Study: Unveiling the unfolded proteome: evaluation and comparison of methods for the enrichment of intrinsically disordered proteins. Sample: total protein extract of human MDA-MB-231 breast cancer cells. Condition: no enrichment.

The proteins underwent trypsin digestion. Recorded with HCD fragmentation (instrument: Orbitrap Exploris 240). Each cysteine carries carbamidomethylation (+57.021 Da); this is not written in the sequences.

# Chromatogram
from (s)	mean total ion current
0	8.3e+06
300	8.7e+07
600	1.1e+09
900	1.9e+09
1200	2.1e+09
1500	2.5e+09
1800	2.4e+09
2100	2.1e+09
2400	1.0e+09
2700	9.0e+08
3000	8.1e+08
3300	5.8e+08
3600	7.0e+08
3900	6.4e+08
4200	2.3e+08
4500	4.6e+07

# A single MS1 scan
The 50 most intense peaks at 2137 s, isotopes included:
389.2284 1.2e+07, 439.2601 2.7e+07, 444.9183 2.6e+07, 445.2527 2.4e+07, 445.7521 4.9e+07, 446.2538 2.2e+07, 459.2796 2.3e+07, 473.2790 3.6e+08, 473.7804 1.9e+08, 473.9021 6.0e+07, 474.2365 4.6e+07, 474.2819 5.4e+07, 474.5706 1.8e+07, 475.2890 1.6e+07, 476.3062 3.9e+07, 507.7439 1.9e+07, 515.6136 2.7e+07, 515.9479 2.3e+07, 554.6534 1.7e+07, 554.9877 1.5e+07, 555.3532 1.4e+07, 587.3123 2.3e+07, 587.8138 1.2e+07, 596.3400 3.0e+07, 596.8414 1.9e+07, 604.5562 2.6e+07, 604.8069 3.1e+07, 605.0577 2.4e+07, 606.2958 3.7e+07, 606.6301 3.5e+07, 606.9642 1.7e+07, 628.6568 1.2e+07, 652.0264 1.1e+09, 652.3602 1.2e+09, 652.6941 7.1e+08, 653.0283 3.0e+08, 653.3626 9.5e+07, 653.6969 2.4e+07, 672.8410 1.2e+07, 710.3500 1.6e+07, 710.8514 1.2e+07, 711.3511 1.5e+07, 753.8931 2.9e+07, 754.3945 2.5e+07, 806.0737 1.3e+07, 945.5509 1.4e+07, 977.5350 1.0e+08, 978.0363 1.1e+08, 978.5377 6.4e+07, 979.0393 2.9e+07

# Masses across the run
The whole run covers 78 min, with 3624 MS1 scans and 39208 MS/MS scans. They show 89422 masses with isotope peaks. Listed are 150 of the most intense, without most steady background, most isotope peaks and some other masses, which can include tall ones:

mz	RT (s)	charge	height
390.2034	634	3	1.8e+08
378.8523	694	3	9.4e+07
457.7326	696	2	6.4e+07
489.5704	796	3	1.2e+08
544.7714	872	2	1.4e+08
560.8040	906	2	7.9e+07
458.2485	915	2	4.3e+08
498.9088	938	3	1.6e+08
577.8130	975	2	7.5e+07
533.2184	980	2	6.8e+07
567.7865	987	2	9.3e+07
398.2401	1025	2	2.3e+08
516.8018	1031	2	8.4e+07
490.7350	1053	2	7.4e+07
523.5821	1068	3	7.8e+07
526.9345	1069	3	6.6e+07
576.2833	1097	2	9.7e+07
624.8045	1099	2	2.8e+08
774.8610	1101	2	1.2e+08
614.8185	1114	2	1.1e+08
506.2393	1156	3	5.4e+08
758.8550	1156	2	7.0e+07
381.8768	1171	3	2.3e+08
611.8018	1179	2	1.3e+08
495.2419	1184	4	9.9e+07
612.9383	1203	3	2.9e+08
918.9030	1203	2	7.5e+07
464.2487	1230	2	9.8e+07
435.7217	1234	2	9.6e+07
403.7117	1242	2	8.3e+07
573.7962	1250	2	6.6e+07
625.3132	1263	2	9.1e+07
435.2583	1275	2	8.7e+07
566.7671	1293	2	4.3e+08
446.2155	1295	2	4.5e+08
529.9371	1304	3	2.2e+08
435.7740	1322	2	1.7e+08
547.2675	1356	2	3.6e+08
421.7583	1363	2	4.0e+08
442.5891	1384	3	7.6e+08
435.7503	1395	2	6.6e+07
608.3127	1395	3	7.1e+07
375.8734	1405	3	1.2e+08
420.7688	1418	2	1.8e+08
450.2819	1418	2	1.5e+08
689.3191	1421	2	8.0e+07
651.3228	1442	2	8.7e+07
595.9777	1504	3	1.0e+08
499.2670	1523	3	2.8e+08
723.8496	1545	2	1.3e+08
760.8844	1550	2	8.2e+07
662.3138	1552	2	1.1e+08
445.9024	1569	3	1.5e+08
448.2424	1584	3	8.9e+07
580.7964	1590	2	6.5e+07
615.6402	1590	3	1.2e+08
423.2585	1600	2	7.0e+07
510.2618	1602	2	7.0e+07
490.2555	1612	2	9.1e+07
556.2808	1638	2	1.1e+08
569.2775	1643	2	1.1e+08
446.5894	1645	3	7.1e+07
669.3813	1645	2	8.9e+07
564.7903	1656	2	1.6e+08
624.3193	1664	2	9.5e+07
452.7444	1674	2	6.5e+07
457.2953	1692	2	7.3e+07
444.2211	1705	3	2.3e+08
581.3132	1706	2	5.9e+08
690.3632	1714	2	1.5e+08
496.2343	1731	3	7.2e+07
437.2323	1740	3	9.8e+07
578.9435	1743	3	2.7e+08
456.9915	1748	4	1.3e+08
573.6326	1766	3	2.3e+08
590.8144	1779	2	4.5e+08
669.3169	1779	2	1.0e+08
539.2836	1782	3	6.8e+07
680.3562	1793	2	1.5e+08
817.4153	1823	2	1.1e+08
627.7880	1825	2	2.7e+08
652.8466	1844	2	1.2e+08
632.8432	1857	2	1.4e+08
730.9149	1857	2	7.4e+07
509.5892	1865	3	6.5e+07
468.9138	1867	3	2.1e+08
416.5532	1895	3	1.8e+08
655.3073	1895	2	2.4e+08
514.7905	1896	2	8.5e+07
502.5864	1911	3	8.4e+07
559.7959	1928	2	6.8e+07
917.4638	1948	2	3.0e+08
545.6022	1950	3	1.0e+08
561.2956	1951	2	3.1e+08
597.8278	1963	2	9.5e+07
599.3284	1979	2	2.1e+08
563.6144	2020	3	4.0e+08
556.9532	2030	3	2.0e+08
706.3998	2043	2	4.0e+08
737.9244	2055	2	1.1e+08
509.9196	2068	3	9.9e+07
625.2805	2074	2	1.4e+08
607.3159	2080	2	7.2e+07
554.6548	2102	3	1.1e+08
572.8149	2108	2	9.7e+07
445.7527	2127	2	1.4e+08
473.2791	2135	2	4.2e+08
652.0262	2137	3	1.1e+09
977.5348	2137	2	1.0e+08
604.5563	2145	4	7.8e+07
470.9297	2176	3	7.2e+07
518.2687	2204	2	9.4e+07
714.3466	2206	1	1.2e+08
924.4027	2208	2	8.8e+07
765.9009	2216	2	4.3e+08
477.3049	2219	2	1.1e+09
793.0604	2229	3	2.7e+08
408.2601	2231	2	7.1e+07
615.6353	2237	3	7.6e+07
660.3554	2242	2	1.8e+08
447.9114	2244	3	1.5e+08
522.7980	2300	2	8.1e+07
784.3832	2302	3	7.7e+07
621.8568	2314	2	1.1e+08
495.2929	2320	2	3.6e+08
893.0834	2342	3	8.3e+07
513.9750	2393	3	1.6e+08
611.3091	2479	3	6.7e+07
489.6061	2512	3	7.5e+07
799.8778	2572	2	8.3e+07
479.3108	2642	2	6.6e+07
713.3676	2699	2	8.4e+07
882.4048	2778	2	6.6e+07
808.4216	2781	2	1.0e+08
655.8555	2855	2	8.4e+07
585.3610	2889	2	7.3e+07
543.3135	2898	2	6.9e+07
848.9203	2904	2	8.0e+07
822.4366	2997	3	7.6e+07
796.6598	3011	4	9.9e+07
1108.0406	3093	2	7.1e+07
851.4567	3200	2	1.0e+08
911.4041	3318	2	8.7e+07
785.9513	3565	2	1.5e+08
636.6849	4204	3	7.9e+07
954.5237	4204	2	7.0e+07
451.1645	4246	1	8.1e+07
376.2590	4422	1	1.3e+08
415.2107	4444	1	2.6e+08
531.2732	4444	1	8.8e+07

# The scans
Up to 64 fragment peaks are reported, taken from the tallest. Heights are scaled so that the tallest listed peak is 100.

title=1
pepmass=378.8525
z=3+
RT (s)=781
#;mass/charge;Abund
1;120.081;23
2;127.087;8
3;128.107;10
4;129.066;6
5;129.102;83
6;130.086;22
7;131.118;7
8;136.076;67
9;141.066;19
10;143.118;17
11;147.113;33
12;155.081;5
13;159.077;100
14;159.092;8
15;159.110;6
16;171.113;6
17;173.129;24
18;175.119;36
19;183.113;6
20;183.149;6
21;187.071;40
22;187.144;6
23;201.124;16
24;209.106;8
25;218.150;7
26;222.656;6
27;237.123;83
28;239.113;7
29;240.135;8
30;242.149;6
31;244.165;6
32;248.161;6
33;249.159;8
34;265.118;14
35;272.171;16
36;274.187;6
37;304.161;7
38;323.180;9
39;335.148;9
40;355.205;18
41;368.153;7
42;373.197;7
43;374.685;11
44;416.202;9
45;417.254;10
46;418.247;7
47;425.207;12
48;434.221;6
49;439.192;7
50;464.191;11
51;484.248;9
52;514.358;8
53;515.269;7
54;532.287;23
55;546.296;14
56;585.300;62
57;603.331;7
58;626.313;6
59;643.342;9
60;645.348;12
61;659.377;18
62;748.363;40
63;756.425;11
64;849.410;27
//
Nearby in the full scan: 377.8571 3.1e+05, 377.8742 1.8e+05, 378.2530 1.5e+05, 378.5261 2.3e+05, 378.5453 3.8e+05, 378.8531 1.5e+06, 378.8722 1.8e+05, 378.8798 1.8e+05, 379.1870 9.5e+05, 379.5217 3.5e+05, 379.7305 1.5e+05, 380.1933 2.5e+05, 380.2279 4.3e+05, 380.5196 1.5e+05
Fragment ions: 147.113 (y1); 218.150 (y2); 355.205 (y3); 484.248 (y4); 585.300 (y5); 748.363 (y6); 374.685 (y6^2+); 849.410 (y7); 425.207 (y7^2+); 187.071 (b2); 129.102 (y1-18); 130.086 (y1-17); 201.124 (y2-17); 416.202 (y7-18^2+); 159.077 (a2); 143.118 (internal AV-28); 171.113 (internal AV); 237.123 (internal TY-28); 265.118 (internal TY); 439.192 (internal TEHA); 136.076 (Imm-Y)
Putative peptide: DAVTYTEHAK
Confidence in the match: 99%
Source protein: Histone H4 (H4C1, P62805)

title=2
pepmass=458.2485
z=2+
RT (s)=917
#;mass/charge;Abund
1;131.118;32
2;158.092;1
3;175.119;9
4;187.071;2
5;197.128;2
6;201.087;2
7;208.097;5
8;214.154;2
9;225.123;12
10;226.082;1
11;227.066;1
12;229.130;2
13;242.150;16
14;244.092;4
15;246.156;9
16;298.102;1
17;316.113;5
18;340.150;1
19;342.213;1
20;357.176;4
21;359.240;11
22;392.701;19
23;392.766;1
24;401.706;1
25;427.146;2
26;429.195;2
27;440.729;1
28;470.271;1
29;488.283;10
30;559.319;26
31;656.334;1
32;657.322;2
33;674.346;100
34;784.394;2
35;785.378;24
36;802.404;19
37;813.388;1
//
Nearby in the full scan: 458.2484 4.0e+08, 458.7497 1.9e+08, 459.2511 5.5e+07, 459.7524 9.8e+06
Fragment ions: 175.119 (y1); 246.156 (y2); 359.240 (y3); 488.283 (y4); 559.319 (y5); 674.346 (y6); 802.404 (y7); 401.706 (y7^2+); 242.150 (b2); 357.176 (b3); 158.092 (y1-17); 229.130 (y2-17); 342.213 (y3-17); 470.271 (y4-18); 656.334 (y6-18); 657.322 (y6-17); 784.394 (y7-18); 785.378 (y7-17); 392.701 (y7-18^2+); 225.123 (b2-17); 340.150 (b3-17); 214.154 (a2); 187.071 (internal DA); 201.087 (internal AE); 244.092 (internal QD); 298.102 (internal DAE-18); 316.113 (internal DAE); 429.195 (internal DAEI)
Putative peptide: LQDAEIAR
Confidence in the match: 99%
Source protein: Protein S100-A6 (S100A6, P06703)

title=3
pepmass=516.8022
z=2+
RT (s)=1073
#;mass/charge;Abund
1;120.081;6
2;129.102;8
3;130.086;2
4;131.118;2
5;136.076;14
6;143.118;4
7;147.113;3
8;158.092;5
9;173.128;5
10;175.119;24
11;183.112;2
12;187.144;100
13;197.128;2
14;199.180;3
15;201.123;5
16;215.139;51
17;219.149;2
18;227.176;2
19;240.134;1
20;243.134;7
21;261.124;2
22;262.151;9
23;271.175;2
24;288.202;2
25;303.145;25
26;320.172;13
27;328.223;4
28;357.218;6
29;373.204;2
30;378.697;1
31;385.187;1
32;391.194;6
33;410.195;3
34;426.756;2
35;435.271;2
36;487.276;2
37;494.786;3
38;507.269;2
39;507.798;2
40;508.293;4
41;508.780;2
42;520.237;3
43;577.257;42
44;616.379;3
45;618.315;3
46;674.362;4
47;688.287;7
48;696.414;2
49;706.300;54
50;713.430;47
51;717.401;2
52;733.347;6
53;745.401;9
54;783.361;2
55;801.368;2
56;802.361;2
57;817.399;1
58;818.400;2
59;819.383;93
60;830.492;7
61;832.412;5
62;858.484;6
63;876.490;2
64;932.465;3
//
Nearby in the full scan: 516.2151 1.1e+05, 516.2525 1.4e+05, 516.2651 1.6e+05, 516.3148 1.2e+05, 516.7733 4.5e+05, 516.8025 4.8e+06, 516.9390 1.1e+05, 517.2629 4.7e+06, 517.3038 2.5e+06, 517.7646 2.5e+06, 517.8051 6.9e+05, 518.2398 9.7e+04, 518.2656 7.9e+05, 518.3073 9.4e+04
Fragment ions: 175.119 (y1); 288.202 (y2); 616.379 (y6); 713.430 (y7); 357.218 (y7^2+); 435.271 (y8^2+); 320.172 (b2); 674.362 (b6); 745.401 (b7); 373.204 (b7^2+); 858.484 (b8); 158.092 (y1-17); 271.175 (y2-17); 426.756 (y8-17^2+); 303.145 (b2-17); 717.401 (a7); 830.492 (a8); 507.798 (precursor-18^2+); 508.293 (precursor-17^2+); 136.076 (Imm-Y)
Putative peptide: YRPGTVALR
Confidence in the match: 99%
Source protein: Histone H3.1 (H3C1, P68431) (or a close relative)

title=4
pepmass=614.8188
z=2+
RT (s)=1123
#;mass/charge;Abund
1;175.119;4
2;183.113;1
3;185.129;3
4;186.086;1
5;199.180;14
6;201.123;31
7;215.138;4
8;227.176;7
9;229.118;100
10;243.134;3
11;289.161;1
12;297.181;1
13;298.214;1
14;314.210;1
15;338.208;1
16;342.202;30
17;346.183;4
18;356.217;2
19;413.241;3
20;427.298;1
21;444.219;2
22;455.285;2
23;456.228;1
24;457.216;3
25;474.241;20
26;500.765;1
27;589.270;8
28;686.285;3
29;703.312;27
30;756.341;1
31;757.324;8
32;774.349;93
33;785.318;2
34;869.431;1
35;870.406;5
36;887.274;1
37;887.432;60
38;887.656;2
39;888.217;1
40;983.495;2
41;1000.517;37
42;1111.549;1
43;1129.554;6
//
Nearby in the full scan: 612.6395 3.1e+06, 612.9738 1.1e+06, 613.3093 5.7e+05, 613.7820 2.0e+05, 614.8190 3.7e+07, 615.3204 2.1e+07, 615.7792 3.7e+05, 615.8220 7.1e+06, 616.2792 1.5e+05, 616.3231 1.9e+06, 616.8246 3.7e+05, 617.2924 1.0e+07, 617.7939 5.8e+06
Fragment ions: 175.119 (y1); 289.161 (y2); 346.183 (y3); 474.241 (y4); 589.270 (y5); 703.312 (y6); 774.349 (y7); 887.432 (y8); 444.219 (y8^2+); 1000.517 (y9); 500.765 (y9^2+); 1129.554 (y10); 229.118 (b2); 342.202 (b3); 455.285 (b4); 456.228 (y4-18); 457.216 (y4-17); 686.285 (y6-17); 756.341 (y7-18); 757.324 (y7-17); 870.406 (y8-17); 983.495 (y9-17); 1111.549 (y10-18); 201.123 (a2); 314.210 (a3); 185.129 (internal IA); 186.086 (internal AN); 199.180 (internal II-28); 215.138 (internal EI-28); 227.176 (internal II); 243.134 (internal EI); 298.214 (internal IIA); 338.208 (internal EII-18); 356.217 (internal EII)
Putative peptide: VEIIANDQGNR
Confidence in the match: 65%
Close rivals: VEILANDQGNR (35%)
I/L variants: identical fragment masses.
Source protein: Heat shock cognate 71 kDa protein (HSPA8, P11142) (or a close relative)

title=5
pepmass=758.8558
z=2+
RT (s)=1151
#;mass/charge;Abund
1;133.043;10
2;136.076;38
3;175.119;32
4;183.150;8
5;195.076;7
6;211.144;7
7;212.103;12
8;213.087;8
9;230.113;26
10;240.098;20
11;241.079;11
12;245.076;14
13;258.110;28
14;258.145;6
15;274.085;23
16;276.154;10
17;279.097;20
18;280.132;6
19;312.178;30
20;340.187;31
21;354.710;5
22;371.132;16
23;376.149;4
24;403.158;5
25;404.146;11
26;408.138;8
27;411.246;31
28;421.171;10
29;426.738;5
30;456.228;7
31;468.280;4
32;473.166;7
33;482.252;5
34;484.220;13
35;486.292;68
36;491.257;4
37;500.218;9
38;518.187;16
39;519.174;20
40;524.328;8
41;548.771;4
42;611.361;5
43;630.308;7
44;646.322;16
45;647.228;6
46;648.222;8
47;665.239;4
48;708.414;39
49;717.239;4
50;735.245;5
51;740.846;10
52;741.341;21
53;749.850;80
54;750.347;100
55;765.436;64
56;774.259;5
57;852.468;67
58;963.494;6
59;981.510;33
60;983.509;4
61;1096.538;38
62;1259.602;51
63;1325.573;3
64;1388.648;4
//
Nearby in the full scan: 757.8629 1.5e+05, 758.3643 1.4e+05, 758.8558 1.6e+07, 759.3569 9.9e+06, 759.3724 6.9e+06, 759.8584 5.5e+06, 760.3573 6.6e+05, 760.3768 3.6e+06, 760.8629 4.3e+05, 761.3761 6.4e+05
Fragment ions: 175.119 (y1); 312.178 (y2); 411.246 (y3); 524.328 (y4); 611.361 (y5); 708.414 (y6); 354.710 (y6^2+); 765.436 (y7); 852.468 (y8); 426.738 (y8^2+); 981.510 (y9); 491.257 (y9^2+); 1096.538 (y10); 548.771 (y10^2+); 1259.602 (y11); 630.308 (y11^2+); 1388.648 (y12); 258.110 (b2); 421.171 (b3); 665.239 (b5); 963.494 (y9-18); 482.252 (y9-18^2+); 240.098 (b2-18); 241.079 (b2-17); 403.158 (b3-18); 404.146 (b3-17); 518.187 (b4-18); 519.174 (b4-17); 647.228 (b5-18); 735.245 (b6-17); 1325.573 (b12-17); 230.113 (a2); 749.850 (precursor-18^2+); 750.347 (precursor-17^2+); 245.076 (internal DE); 279.097 (internal YD); 408.138 (internal EYD); 136.076 (Imm-Y)
Putative peptide: QEYDESGPSIVHR
Confidence in the match: 99%
Source protein: Actin, cytoplasmic 2 (ACTG1, P63261) (or a close relative)

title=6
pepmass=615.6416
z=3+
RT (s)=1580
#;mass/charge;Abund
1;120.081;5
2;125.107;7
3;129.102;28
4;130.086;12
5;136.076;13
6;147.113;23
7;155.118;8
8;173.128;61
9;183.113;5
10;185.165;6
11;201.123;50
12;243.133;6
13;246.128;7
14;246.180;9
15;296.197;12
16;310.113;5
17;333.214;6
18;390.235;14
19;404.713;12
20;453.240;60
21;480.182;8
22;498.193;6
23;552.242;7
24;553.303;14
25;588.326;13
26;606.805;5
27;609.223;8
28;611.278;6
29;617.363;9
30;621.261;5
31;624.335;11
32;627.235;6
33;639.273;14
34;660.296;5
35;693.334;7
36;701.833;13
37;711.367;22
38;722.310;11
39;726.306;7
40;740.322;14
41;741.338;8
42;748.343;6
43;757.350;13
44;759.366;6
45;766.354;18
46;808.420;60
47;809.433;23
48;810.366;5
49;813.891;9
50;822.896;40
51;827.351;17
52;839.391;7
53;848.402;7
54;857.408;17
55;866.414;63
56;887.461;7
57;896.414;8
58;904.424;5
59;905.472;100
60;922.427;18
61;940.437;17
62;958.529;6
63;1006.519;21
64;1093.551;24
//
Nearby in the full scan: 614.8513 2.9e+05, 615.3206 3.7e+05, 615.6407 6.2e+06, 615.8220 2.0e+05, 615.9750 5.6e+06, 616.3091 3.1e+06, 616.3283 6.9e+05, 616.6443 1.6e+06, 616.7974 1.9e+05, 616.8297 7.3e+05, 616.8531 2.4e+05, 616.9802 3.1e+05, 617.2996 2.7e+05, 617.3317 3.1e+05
Fragment ions: 147.113 (y1); 246.180 (y2); 333.214 (y3); 390.235 (y4); 553.303 (y5); 624.335 (y6); 711.367 (y7); 808.420 (y8); 404.713 (y8^2+); 905.472 (y9); 453.240 (y9^2+); 1006.519 (y10); 1093.551 (y11); 701.833 (y14^2+); 766.354 (y15^2+); 822.896 (y16^2+); 866.414 (y17^2+); 201.123 (b2); 839.391 (b8); 940.437 (b9); 129.102 (y1-18); 130.086 (y1-17); 887.461 (y9-18); 606.805 (y12-18^2+); 757.350 (y15-18^2+); 813.891 (y16-18^2+); 857.408 (y17-18^2+); 183.113 (b2-18); 296.197 (b3-18); 922.427 (b9-18); 173.128 (a2); 243.133 (internal LE); 310.113 (internal GDH); 136.076 (Imm-Y)
Putative peptide: LSLEGDHSTPPSAYGSVK
Confidence in the match: 99%
Source protein: Annexin A2 (ANXA2, P07355) (or a close relative)

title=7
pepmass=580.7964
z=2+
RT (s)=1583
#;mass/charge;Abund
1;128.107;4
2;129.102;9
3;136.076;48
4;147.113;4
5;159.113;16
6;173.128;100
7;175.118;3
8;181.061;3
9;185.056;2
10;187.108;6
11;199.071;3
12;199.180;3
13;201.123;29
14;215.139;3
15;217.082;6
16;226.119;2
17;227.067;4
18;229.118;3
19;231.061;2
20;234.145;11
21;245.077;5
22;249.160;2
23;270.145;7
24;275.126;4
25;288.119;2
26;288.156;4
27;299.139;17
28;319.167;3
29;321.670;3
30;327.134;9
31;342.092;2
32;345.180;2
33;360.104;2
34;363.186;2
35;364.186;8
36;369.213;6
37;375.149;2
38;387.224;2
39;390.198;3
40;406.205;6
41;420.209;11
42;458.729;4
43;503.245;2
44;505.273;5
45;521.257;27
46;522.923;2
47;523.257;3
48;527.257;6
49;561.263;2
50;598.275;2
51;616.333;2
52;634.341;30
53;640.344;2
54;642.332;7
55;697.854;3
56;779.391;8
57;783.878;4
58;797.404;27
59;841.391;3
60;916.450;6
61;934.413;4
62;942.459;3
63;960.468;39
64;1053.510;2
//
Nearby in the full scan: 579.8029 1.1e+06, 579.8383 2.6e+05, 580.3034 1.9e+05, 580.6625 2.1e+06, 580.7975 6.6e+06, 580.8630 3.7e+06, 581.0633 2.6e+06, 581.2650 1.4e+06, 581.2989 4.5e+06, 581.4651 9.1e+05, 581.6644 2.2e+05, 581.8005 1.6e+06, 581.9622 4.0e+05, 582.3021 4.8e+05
Fragment ions: 147.113 (y1); 234.145 (y2); 363.186 (y3); 420.209 (y4); 521.257 (y5); 634.341 (y6); 797.404 (y7); 960.468 (y8); 201.123 (b2); 364.186 (b3); 129.102 (y1-18); 345.180 (y3-18); 503.245 (y5-18); 616.333 (y6-18); 779.391 (y7-18); 390.198 (y7-18^2+); 942.459 (y8-18); 173.128 (a2); 199.071 (internal ES-18); 215.139 (internal IT); 217.082 (internal ES); 288.119 (internal TGE); 299.139 (internal YY-28); 327.134 (internal YY); 375.149 (internal TGES); 136.076 (Imm-Y)
Putative peptide: SIYYITGESK
Confidence in the match: 99%
Source protein: Heat shock protein HSP 90-beta (HSP90AB1, P08238) (or a close relative)
Apparently also in the isolation window: SVTVVEDDEDEDGDDLLHHHHVSGSR, 5+, precursor 580.66. Ions: 175.118 (y1); 187.108 (b2); 288.156 (b3); 387.224 (b4); 406.205 (y4); 505.273 (y5); 642.332 (y6); 916.450 (y8); 1053.510 (y9)

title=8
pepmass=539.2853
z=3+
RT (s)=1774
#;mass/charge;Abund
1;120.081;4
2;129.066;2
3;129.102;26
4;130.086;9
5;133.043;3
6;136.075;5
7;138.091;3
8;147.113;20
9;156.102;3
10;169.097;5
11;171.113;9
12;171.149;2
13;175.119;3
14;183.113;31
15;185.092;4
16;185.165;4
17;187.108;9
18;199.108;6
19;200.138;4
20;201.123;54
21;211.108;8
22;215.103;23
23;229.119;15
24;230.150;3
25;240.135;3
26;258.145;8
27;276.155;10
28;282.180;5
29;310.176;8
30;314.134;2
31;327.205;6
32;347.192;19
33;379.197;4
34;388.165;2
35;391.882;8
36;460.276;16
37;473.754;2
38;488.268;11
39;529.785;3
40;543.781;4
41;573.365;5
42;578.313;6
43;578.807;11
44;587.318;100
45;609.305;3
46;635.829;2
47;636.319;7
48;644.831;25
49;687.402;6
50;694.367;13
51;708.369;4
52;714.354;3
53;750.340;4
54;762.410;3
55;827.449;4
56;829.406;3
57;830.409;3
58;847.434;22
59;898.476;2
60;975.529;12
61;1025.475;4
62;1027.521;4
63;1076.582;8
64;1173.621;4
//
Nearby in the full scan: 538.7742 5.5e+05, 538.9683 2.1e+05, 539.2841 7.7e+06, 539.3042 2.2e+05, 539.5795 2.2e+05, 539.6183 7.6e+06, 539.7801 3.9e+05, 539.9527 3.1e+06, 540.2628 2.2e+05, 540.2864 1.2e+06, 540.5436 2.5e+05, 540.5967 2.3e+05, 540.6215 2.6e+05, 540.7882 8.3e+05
Fragment ions: 147.113 (y1); 276.155 (y2); 347.192 (y3); 460.276 (y4); 573.365 (y5); 687.402 (y6); 847.434 (y7); 975.529 (y8); 488.268 (y8^2+); 1076.582 (y9); 1173.621 (y10); 587.318 (y10^2+); 644.831 (y11^2+); 694.367 (y12^2+); 229.119 (b2); 129.102 (y1-18); 130.086 (y1-17); 258.145 (y2-18); 830.409 (y7-17); 529.785 (y9-18^2+); 578.313 (y10-18^2+); 578.807 (y10-17^2+); 635.829 (y11-18^2+); 636.319 (y11-17^2+); 211.108 (b2-18); 310.176 (b3-18); 1025.475 (b9-18); 201.123 (a2); 171.113 (internal PT-28); 187.108 (internal VD-28); 199.108 (internal PT); 215.103 (internal VD); 230.150 (internal TK); 314.134 (internal DPT); 327.205 (internal PTK); 388.165 (internal CNL); 133.043 (Imm-C(cam))
Putative peptide: EVVDPTKCNLLAEK
Confidence in the match: 99%
Source protein: Alpha-2-HS-glycoprotein (AHSG, P12763, Bos taurus), a common contaminant

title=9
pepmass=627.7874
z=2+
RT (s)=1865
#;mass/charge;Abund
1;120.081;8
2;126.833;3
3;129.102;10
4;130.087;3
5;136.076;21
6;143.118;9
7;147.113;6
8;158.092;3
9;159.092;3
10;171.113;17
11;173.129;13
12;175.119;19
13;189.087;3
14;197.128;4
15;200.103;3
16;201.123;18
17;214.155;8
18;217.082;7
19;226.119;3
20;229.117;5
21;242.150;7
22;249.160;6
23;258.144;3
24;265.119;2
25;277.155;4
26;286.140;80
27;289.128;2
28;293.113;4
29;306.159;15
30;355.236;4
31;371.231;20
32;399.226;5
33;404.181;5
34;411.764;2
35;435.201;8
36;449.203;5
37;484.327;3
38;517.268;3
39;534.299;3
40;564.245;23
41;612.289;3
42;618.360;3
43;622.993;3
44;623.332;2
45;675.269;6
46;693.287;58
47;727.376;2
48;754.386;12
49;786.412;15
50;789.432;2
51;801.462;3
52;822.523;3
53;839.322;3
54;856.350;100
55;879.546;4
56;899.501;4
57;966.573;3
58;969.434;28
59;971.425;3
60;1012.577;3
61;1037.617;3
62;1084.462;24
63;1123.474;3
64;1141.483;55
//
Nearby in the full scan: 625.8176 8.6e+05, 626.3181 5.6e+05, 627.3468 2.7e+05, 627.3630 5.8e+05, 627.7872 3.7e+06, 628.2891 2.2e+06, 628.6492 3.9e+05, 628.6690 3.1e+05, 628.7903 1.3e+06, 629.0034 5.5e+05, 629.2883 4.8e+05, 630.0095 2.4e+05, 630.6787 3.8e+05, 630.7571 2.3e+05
Fragment ions: 175.119 (y1); 306.159 (y2); 435.201 (y3); 564.245 (y4); 693.287 (y5); 856.350 (y6); 969.434 (y7); 1084.462 (y8); 1141.483 (y9); 171.113 (b2); 286.140 (b3); 399.226 (b4); 158.092 (y1-17); 839.322 (y6-17); 1123.474 (y9-18); 143.118 (a2); 258.144 (a3); 371.231 (a4); 201.123 (internal DL-28); 229.117 (internal DL); 249.160 (internal LY-28); 265.119 (internal YE-28); 277.155 (internal LY); 293.113 (internal YE); 449.203 (internal GDLY); 136.076 (Imm-Y)
Putative peptide: LGDLYEEEMR
Confidence in the match: 99%
Source protein: Vimentin (VIM, P08670)

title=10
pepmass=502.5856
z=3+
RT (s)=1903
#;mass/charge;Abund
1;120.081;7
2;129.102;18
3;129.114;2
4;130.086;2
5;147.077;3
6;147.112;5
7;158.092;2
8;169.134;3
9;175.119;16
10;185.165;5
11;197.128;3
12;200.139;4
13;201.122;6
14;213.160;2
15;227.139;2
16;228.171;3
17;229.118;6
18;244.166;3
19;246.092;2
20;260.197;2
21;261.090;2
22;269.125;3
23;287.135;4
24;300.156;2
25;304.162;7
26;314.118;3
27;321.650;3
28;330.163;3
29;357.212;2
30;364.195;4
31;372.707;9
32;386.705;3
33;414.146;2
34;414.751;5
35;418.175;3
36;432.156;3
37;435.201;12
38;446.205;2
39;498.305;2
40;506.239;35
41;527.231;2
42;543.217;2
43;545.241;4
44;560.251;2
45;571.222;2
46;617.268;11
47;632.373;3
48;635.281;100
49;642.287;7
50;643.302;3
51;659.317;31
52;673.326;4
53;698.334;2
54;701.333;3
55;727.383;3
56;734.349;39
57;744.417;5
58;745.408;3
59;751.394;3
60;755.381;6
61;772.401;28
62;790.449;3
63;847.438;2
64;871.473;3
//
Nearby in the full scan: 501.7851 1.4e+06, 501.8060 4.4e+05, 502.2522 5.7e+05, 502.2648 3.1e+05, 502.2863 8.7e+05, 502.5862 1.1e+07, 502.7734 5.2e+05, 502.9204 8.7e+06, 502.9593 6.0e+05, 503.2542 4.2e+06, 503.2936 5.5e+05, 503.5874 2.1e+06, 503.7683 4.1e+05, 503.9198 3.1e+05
Fragment ions: 175.119 (y1); 304.162 (y2); 435.201 (y3); 506.239 (y4); 635.281 (y5); 734.349 (y6); 847.438 (y7); 228.171 (b2); 357.212 (b3); 659.317 (b6); 330.163 (b6^2+); 772.401 (b7); 386.705 (b7^2+); 871.473 (b8); 158.092 (y1-17); 287.135 (y2-17); 418.175 (y3-17); 617.268 (y5-18); 642.287 (b6-17); 321.650 (b6-17^2+); 755.381 (b7-17); 185.165 (internal IV-28); 201.122 (internal VE-28); 213.160 (internal IV); 229.118 (internal VE); 246.092 (internal MN); 261.090 (internal ME); 300.156 (internal VEA); 432.156 (internal EGMN); 446.205 (internal KEGM); 129.114 (Imm-R)
Putative peptide: VKEGMNIVEAMER
Confidence in the match: 95%
Source protein: Peptidyl-prolyl cis-trans isomerase A (PPIA, P62937)

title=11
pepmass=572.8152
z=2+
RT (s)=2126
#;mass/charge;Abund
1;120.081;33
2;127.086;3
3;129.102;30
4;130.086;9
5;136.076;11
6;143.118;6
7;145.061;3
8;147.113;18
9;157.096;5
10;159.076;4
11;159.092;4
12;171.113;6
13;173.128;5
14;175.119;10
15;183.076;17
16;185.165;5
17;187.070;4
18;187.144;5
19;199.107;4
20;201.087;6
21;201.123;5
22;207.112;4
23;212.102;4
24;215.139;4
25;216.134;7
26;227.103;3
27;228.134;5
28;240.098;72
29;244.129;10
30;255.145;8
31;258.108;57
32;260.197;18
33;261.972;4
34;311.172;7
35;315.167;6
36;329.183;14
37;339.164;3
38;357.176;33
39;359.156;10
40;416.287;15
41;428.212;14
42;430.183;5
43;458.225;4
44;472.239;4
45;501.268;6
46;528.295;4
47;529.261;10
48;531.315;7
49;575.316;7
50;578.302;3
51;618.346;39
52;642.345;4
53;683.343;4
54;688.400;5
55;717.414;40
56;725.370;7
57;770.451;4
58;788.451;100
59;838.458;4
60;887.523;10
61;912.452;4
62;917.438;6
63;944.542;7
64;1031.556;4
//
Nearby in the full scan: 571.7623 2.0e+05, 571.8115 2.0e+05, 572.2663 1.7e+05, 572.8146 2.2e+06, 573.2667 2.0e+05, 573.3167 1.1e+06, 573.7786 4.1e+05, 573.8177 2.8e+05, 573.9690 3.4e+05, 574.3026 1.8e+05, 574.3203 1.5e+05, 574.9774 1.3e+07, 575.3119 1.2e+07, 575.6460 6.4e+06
Fragment ions: 147.113 (y1); 260.197 (y2); 416.287 (y4); 531.315 (y5); 618.346 (y6); 717.414 (y7); 788.451 (y8); 887.523 (y9); 944.542 (y10); 201.087 (b2); 258.108 (b3); 357.176 (b4); 428.212 (b5); 129.102 (y1-18); 130.086 (y1-17); 183.076 (b2-18); 240.098 (b3-18); 339.164 (b4-18); 329.183 (a4); 143.118 (internal VA-28); 145.061 (internal SG); 157.096 (internal GV); 171.113 (internal VA); 228.134 (internal GVA); 244.129 (internal SGV); 315.167 (internal SGVA); 359.156 (internal VSDG)
Putative peptide: (ac)-ASGVAVSDGVIK
Confidence in the match: 99%
Source protein: Cofilin-1 (CFL1, P23528)

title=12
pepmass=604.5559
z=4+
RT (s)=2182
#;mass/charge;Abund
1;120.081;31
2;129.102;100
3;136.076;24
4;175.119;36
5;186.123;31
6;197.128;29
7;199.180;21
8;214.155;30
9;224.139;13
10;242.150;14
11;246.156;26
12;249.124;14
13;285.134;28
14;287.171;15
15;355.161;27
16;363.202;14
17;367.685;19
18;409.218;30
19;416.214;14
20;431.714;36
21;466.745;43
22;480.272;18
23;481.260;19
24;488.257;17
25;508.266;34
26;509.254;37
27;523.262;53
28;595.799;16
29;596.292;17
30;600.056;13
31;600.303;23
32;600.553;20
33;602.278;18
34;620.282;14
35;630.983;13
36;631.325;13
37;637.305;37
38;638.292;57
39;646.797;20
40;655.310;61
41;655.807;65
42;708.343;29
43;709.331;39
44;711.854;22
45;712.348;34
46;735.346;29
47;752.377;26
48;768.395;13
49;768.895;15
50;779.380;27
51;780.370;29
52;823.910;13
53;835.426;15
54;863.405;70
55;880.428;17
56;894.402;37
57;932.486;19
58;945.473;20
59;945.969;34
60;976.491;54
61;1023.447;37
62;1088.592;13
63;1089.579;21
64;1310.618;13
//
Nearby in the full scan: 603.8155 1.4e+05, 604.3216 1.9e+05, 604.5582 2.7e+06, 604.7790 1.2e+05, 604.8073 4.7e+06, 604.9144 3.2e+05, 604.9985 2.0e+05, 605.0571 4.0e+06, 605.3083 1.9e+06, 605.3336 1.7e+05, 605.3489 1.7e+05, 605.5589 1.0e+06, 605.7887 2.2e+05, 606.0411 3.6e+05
Fragment ions: 175.119 (y1); 246.156 (y2); 409.218 (y3); 523.262 (y4); 637.305 (y5); 708.343 (y6); 779.380 (y7); 894.402 (y8); 1023.447 (y9); 655.310 (y12^2+); 711.854 (y13^2+); 768.395 (y14^2+); 945.473 (y17^2+); 242.150 (b2); 752.377 (b6); 880.428 (b7); 620.282 (y5-17); 646.797 (y12-17^2+); 823.910 (y15-17^2+); 224.139 (b2-18); 508.266 (b4-18); 509.254 (b4-17); 735.346 (b6-17); 367.685 (b6-18^2+); 863.405 (b7-17); 431.714 (b7-18^2+); 976.491 (b8-17); 488.257 (b8-18^2+); 1088.592 (b9-18); 1089.579 (b9-17); 214.155 (a2); 600.056 (precursor-18^4+); 600.303 (precursor-17^4+); 186.123 (internal GK); 285.134 (internal FH); 287.171 (internal TGK); 355.161 (internal PEQ); 416.214 (internal TGKE); 120.081 (Imm-F); 136.076 (Imm-Y); 600.553 (precursor-17^4+ 13C); 655.807 (y12^2+ 13C); 768.895 (y14^2+ 13C); 945.969 (y17^2+ 13C)
Putative peptide: QLFHPEQLITGKEDAANNYAR
Confidence in the match: 99%
Source protein: Tubulin alpha-1B chain (TUBA1B, P68363) (or a close relative)

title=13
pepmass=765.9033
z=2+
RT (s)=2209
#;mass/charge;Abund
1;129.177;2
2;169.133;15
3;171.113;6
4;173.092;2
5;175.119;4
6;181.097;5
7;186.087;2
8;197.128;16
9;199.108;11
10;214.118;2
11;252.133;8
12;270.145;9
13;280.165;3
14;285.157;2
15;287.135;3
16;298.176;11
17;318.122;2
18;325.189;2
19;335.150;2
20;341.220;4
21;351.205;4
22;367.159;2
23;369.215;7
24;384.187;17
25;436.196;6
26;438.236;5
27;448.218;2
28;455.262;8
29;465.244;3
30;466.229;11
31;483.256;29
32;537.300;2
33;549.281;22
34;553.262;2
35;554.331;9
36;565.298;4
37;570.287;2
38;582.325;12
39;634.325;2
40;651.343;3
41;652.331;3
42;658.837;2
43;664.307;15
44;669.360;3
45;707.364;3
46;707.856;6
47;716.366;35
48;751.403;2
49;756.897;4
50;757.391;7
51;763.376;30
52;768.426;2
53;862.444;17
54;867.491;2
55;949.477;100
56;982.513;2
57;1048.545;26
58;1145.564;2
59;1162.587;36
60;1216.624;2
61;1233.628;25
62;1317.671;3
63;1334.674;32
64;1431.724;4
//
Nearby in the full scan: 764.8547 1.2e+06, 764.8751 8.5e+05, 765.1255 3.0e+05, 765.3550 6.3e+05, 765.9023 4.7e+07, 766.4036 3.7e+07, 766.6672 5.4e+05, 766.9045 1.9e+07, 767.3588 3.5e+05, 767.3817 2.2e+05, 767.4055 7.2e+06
Fragment ions: 175.119 (y1); 335.150 (y2); 436.196 (y3); 549.281 (y4); 664.307 (y5); 763.376 (y6); 862.444 (y7); 949.477 (y8); 1048.545 (y9); 1162.587 (y10); 1233.628 (y11); 1334.674 (y12); 1431.724 (y13); 716.366 (y13^2+); 197.128 (b2); 298.176 (b3); 369.215 (b4); 483.256 (b5); 582.325 (b6); 669.360 (b7); 768.426 (b8); 867.491 (b9); 982.513 (b10); 318.122 (y2-17); 1145.564 (y10-17); 658.837 (y12-18^2+); 707.364 (y13-18^2+); 707.856 (y13-17^2+); 280.165 (b3-18); 351.205 (b4-18); 465.244 (b5-18); 466.229 (b5-17); 565.298 (b6-17); 651.343 (b7-18); 652.331 (b7-17); 751.403 (b8-17); 169.133 (a2); 341.220 (a4); 455.262 (a5); 554.331 (a6); 756.897 (precursor-18^2+); 757.391 (precursor-17^2+); 171.113 (internal PT-28); 173.092 (internal TA); 181.097 (internal PT-18); 186.087 (internal AN); 199.108 (internal PT); 214.118 (internal NV); 252.133 (internal PTA-18); 270.145 (internal PTA); 285.157 (internal ANV); 287.135 (internal TAN); 384.187 (internal PTAN); 570.287 (internal PTANVS)
Putative peptide: VPTANVSVVDLTCR
Confidence in the match: 99%
Source protein: Glyceraldehyde-3-phosphate dehydrogenase (GAPDH, P04406)

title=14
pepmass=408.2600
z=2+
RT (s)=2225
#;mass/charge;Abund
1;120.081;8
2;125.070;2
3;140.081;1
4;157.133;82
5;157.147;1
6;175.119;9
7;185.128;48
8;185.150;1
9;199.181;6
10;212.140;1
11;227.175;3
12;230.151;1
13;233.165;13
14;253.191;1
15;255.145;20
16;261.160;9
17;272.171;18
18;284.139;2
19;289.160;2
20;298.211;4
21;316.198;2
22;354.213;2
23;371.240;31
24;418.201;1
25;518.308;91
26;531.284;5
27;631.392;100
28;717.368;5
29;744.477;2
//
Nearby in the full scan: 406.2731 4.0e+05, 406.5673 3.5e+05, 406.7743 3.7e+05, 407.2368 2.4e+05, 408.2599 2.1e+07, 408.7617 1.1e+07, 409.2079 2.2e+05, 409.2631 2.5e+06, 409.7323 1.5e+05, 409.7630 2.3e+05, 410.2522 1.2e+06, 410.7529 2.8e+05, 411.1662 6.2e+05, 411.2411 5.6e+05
Fragment ions: 175.119 (y1); 272.171 (y2); 371.240 (y3); 518.308 (y4); 631.392 (y5); 316.198 (y5^2+); 744.477 (y6); 185.128 (b2); 298.211 (b3); 255.145 (y2-17); 354.213 (y3-17); 157.133 (a2); 199.181 (internal LL-28); 227.175 (internal LL); 233.165 (internal LF-28); 261.160 (internal LF); 120.081 (Imm-F)
Putative peptide: ALLFVPR
Confidence in the match: 98%
Source protein: Heat shock protein HSP 90-alpha (HSP90AA1, P07900) (or a close relative)

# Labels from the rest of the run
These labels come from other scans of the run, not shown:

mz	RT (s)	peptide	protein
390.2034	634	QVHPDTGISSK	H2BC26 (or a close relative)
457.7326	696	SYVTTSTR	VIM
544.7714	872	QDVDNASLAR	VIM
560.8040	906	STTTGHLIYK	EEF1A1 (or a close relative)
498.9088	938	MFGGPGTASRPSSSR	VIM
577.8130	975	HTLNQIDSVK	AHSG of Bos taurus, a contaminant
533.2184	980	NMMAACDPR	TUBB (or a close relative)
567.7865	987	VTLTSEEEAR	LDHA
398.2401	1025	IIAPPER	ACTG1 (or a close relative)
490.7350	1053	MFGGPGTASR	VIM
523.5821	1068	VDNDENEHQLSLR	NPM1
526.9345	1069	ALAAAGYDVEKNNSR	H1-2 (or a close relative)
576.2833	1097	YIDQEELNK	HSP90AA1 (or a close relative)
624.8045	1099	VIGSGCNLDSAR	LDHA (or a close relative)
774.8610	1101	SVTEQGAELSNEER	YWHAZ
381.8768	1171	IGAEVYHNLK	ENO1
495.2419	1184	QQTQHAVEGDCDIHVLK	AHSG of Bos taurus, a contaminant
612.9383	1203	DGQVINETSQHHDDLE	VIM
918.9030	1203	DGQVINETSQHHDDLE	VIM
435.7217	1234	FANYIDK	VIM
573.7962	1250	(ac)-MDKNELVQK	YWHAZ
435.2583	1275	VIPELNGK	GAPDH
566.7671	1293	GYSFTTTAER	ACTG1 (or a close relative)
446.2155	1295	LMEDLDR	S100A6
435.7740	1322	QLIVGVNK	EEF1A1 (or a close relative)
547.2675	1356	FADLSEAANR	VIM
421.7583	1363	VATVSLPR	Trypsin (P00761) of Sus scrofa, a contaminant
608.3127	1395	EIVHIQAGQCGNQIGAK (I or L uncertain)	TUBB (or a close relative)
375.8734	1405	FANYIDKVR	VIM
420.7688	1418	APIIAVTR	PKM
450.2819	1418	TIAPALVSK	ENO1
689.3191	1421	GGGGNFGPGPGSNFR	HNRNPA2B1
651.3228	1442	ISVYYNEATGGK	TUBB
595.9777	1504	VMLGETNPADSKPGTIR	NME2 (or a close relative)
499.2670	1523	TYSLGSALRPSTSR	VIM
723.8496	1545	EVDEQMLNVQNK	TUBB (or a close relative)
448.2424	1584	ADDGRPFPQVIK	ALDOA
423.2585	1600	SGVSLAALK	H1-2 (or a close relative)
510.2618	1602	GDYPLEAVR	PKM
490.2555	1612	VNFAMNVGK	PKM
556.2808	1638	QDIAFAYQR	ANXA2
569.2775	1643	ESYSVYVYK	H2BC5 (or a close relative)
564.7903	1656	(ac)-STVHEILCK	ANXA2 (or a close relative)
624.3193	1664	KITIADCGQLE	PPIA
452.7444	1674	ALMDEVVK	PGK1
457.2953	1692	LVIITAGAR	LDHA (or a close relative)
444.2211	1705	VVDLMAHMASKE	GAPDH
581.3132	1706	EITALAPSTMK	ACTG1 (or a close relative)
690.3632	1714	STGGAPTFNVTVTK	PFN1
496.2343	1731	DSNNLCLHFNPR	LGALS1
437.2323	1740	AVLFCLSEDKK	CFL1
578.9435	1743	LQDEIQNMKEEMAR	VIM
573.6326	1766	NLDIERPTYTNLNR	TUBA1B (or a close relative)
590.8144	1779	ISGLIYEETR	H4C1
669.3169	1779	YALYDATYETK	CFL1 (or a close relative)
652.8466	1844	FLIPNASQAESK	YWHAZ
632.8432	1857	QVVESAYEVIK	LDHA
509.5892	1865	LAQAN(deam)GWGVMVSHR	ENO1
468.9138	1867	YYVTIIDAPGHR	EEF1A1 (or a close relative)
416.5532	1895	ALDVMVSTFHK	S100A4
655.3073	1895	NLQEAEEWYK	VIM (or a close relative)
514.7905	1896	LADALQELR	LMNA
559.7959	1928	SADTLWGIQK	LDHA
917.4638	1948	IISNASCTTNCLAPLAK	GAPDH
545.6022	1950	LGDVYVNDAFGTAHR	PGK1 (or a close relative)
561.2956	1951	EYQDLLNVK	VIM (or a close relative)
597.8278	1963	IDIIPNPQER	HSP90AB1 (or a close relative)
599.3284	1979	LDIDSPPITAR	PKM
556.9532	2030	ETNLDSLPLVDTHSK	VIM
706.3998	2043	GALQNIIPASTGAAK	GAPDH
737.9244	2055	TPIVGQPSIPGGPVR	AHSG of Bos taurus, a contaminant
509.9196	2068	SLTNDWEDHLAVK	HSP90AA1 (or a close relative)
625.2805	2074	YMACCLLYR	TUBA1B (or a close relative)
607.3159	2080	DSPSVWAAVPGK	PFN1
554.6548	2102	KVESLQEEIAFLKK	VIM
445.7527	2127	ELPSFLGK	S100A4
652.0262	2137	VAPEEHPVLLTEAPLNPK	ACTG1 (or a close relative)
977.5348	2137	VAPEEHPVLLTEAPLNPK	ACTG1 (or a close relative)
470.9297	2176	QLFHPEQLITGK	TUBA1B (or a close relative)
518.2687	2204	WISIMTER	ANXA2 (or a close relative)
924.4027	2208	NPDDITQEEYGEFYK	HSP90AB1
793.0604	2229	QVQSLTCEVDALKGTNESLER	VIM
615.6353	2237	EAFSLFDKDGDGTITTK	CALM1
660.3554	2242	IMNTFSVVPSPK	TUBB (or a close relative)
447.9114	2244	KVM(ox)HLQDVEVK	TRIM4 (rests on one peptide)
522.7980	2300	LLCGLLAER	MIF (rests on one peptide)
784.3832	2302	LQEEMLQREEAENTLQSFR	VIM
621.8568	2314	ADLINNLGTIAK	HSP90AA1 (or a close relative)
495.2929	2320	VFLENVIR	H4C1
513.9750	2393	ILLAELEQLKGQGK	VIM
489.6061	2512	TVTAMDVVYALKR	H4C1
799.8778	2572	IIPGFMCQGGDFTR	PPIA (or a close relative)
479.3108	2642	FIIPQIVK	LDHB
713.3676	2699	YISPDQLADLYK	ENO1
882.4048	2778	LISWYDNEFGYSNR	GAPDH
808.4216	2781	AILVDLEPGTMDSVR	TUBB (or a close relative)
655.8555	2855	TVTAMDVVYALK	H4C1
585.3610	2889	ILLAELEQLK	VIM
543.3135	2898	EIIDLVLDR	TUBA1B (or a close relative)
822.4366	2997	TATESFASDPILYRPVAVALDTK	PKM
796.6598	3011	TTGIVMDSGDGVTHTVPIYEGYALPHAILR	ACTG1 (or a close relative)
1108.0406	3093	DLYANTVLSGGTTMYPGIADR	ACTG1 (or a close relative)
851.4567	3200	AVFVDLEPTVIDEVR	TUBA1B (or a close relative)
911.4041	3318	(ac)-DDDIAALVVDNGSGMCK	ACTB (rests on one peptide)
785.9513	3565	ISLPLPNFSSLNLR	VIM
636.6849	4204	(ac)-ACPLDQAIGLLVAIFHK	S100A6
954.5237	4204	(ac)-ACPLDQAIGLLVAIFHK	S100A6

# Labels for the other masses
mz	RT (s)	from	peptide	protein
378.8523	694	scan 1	DAVTYTEHAK	H4C1
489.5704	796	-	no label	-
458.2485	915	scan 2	LQDAEIAR	S100A6
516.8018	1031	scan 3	YRPGTVALR	H3C1 (or a close relative)
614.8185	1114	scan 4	VEIIANDQGNR (I or L uncertain)	HSPA8 (or a close relative)
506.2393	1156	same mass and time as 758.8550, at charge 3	QEYDESGPSIVHR	ACTG1 (or a close relative)
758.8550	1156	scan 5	QEYDESGPSIVHR	ACTG1 (or a close relative)
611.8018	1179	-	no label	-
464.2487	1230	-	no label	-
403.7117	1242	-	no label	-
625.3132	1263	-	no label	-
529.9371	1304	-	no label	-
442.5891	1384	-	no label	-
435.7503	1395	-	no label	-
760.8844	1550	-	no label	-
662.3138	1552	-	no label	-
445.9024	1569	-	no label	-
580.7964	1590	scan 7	SIYYITGESK	HSP90AB1 (or a close relative)
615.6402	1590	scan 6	LSLEGDHSTPPSAYGSVK	ANXA2 (or a close relative)
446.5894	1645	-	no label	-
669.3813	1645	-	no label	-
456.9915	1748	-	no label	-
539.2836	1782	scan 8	EVVDPTKCNLLAEK	AHSG of Bos taurus, a contaminant
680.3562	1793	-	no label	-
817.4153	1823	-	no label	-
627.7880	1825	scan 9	LGDLYEEEMR	VIM
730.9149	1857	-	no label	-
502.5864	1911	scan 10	VKEGMNIVEAMER	PPIA
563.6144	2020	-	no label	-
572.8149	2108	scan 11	(ac)-ASGVAVSDGVIK	CFL1
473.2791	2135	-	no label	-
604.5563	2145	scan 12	QLFHPEQLITGKEDAANNYAR	TUBA1B (or a close relative)
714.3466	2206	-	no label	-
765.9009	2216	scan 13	VPTANVSVVDLTCR	GAPDH
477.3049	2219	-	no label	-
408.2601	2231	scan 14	ALLFVPR	HSP90AA1 (or a close relative)
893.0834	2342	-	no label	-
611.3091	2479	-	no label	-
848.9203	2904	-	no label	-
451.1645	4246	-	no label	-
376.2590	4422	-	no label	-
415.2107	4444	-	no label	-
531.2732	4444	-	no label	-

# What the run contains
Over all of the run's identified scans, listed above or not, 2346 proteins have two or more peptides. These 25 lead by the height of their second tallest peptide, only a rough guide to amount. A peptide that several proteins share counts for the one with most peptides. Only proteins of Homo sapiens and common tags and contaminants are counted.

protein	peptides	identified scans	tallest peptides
Actin, cytoplasmic 2 (ACTG1, P63261)	41	269	1.1e+09 5.9e+08 4.3e+08
Protein S100-A6 (S100A6, P06703)	8	18	4.5e+08 4.3e+08 7.9e+07
Glyceraldehyde-3-phosphate dehydrogenase (GAPDH, P04406)	25	148	4.3e+08 4.0e+08 3.0e+08
Vimentin (VIM, P08670)	63	264	4.9e+08 3.6e+08 3.1e+08
Histone H4 (H4C1, P62805)	16	55	4.5e+08 3.6e+08 1.5e+08
Elongation factor 1-alpha 1 (EEF1A1, P68104) (or a close relative)	32	214	5.9e+08 3.4e+08 2.3e+08
Histone H2A type 2-A (H2AC18, Q6FI13) (or a close relative)	12	32	8.5e+08 2.0e+08 1.4e+08
Pyruvate kinase PKM (PKM, P14618)	45	199	2.1e+08 1.8e+08 1.7e+08
Tubulin alpha-1B chain (TUBA1B, P68363) (or a close relative)	31	145	2.3e+08 1.8e+08 1.4e+08
Histone H2B type 3-B (H2BC26, Q8N257) (or a close relative)	6	36	2.5e+08 1.8e+08 6.1e+07
Alpha-enolase (ENO1, P06733)	34	162	2.3e+08 1.5e+08 8.4e+07
L-lactate dehydrogenase A chain (LDHA, P00338)	28	85	2.8e+08 1.4e+08 9.3e+07
Protein S100-A4 (S100A4, P26447)	10	21	1.8e+08 1.4e+08 1.0e+07
Tubulin beta chain (TUBB, P07437)	32	172	1.8e+08 1.3e+08 1.0e+08
Annexin A2 (ANXA2, P07355)	33	76	1.6e+08 1.2e+08 1.1e+08
14-3-3 protein zeta/delta (YWHAZ, P63104)	16	35	1.2e+08 1.2e+08 6.6e+07
Heat shock protein HSP 90-alpha (HSP90AA1, P07900)	51	130	1.3e+08 1.1e+08 9.9e+07
Heat shock cognate 71 kDa protein (HSPA8, P11142)	43	111	1.1e+08 1.1e+08 9.3e+07
Alpha-2-HS-glycoprotein (AHSG, P12763, Bos taurus), a common contaminant	13	38	1.1e+08 9.9e+07 7.5e+07
Cofilin-1 (CFL1, P23528)	13	47	1.0e+08 9.8e+07 9.7e+07
Heat shock protein HSP 90-beta (HSP90AB1, P08238)	34	62	1.1e+08 9.5e+07 8.8e+07
Histone H1.2 (H1-2, P16403)	10	13	1.3e+08 8.8e+07 8.1e+07
Peptidyl-prolyl cis-trans isomerase A (PPIA, P62937)	14	53	9.5e+07 8.4e+07 8.3e+07
Histone H3.1 (H3C1, P68431)	7	18	2.9e+08 8.4e+07 6.2e+07
Prelamin-A/C (LMNA, P02545)	51	84	8.5e+07 8.2e+07 4.9e+07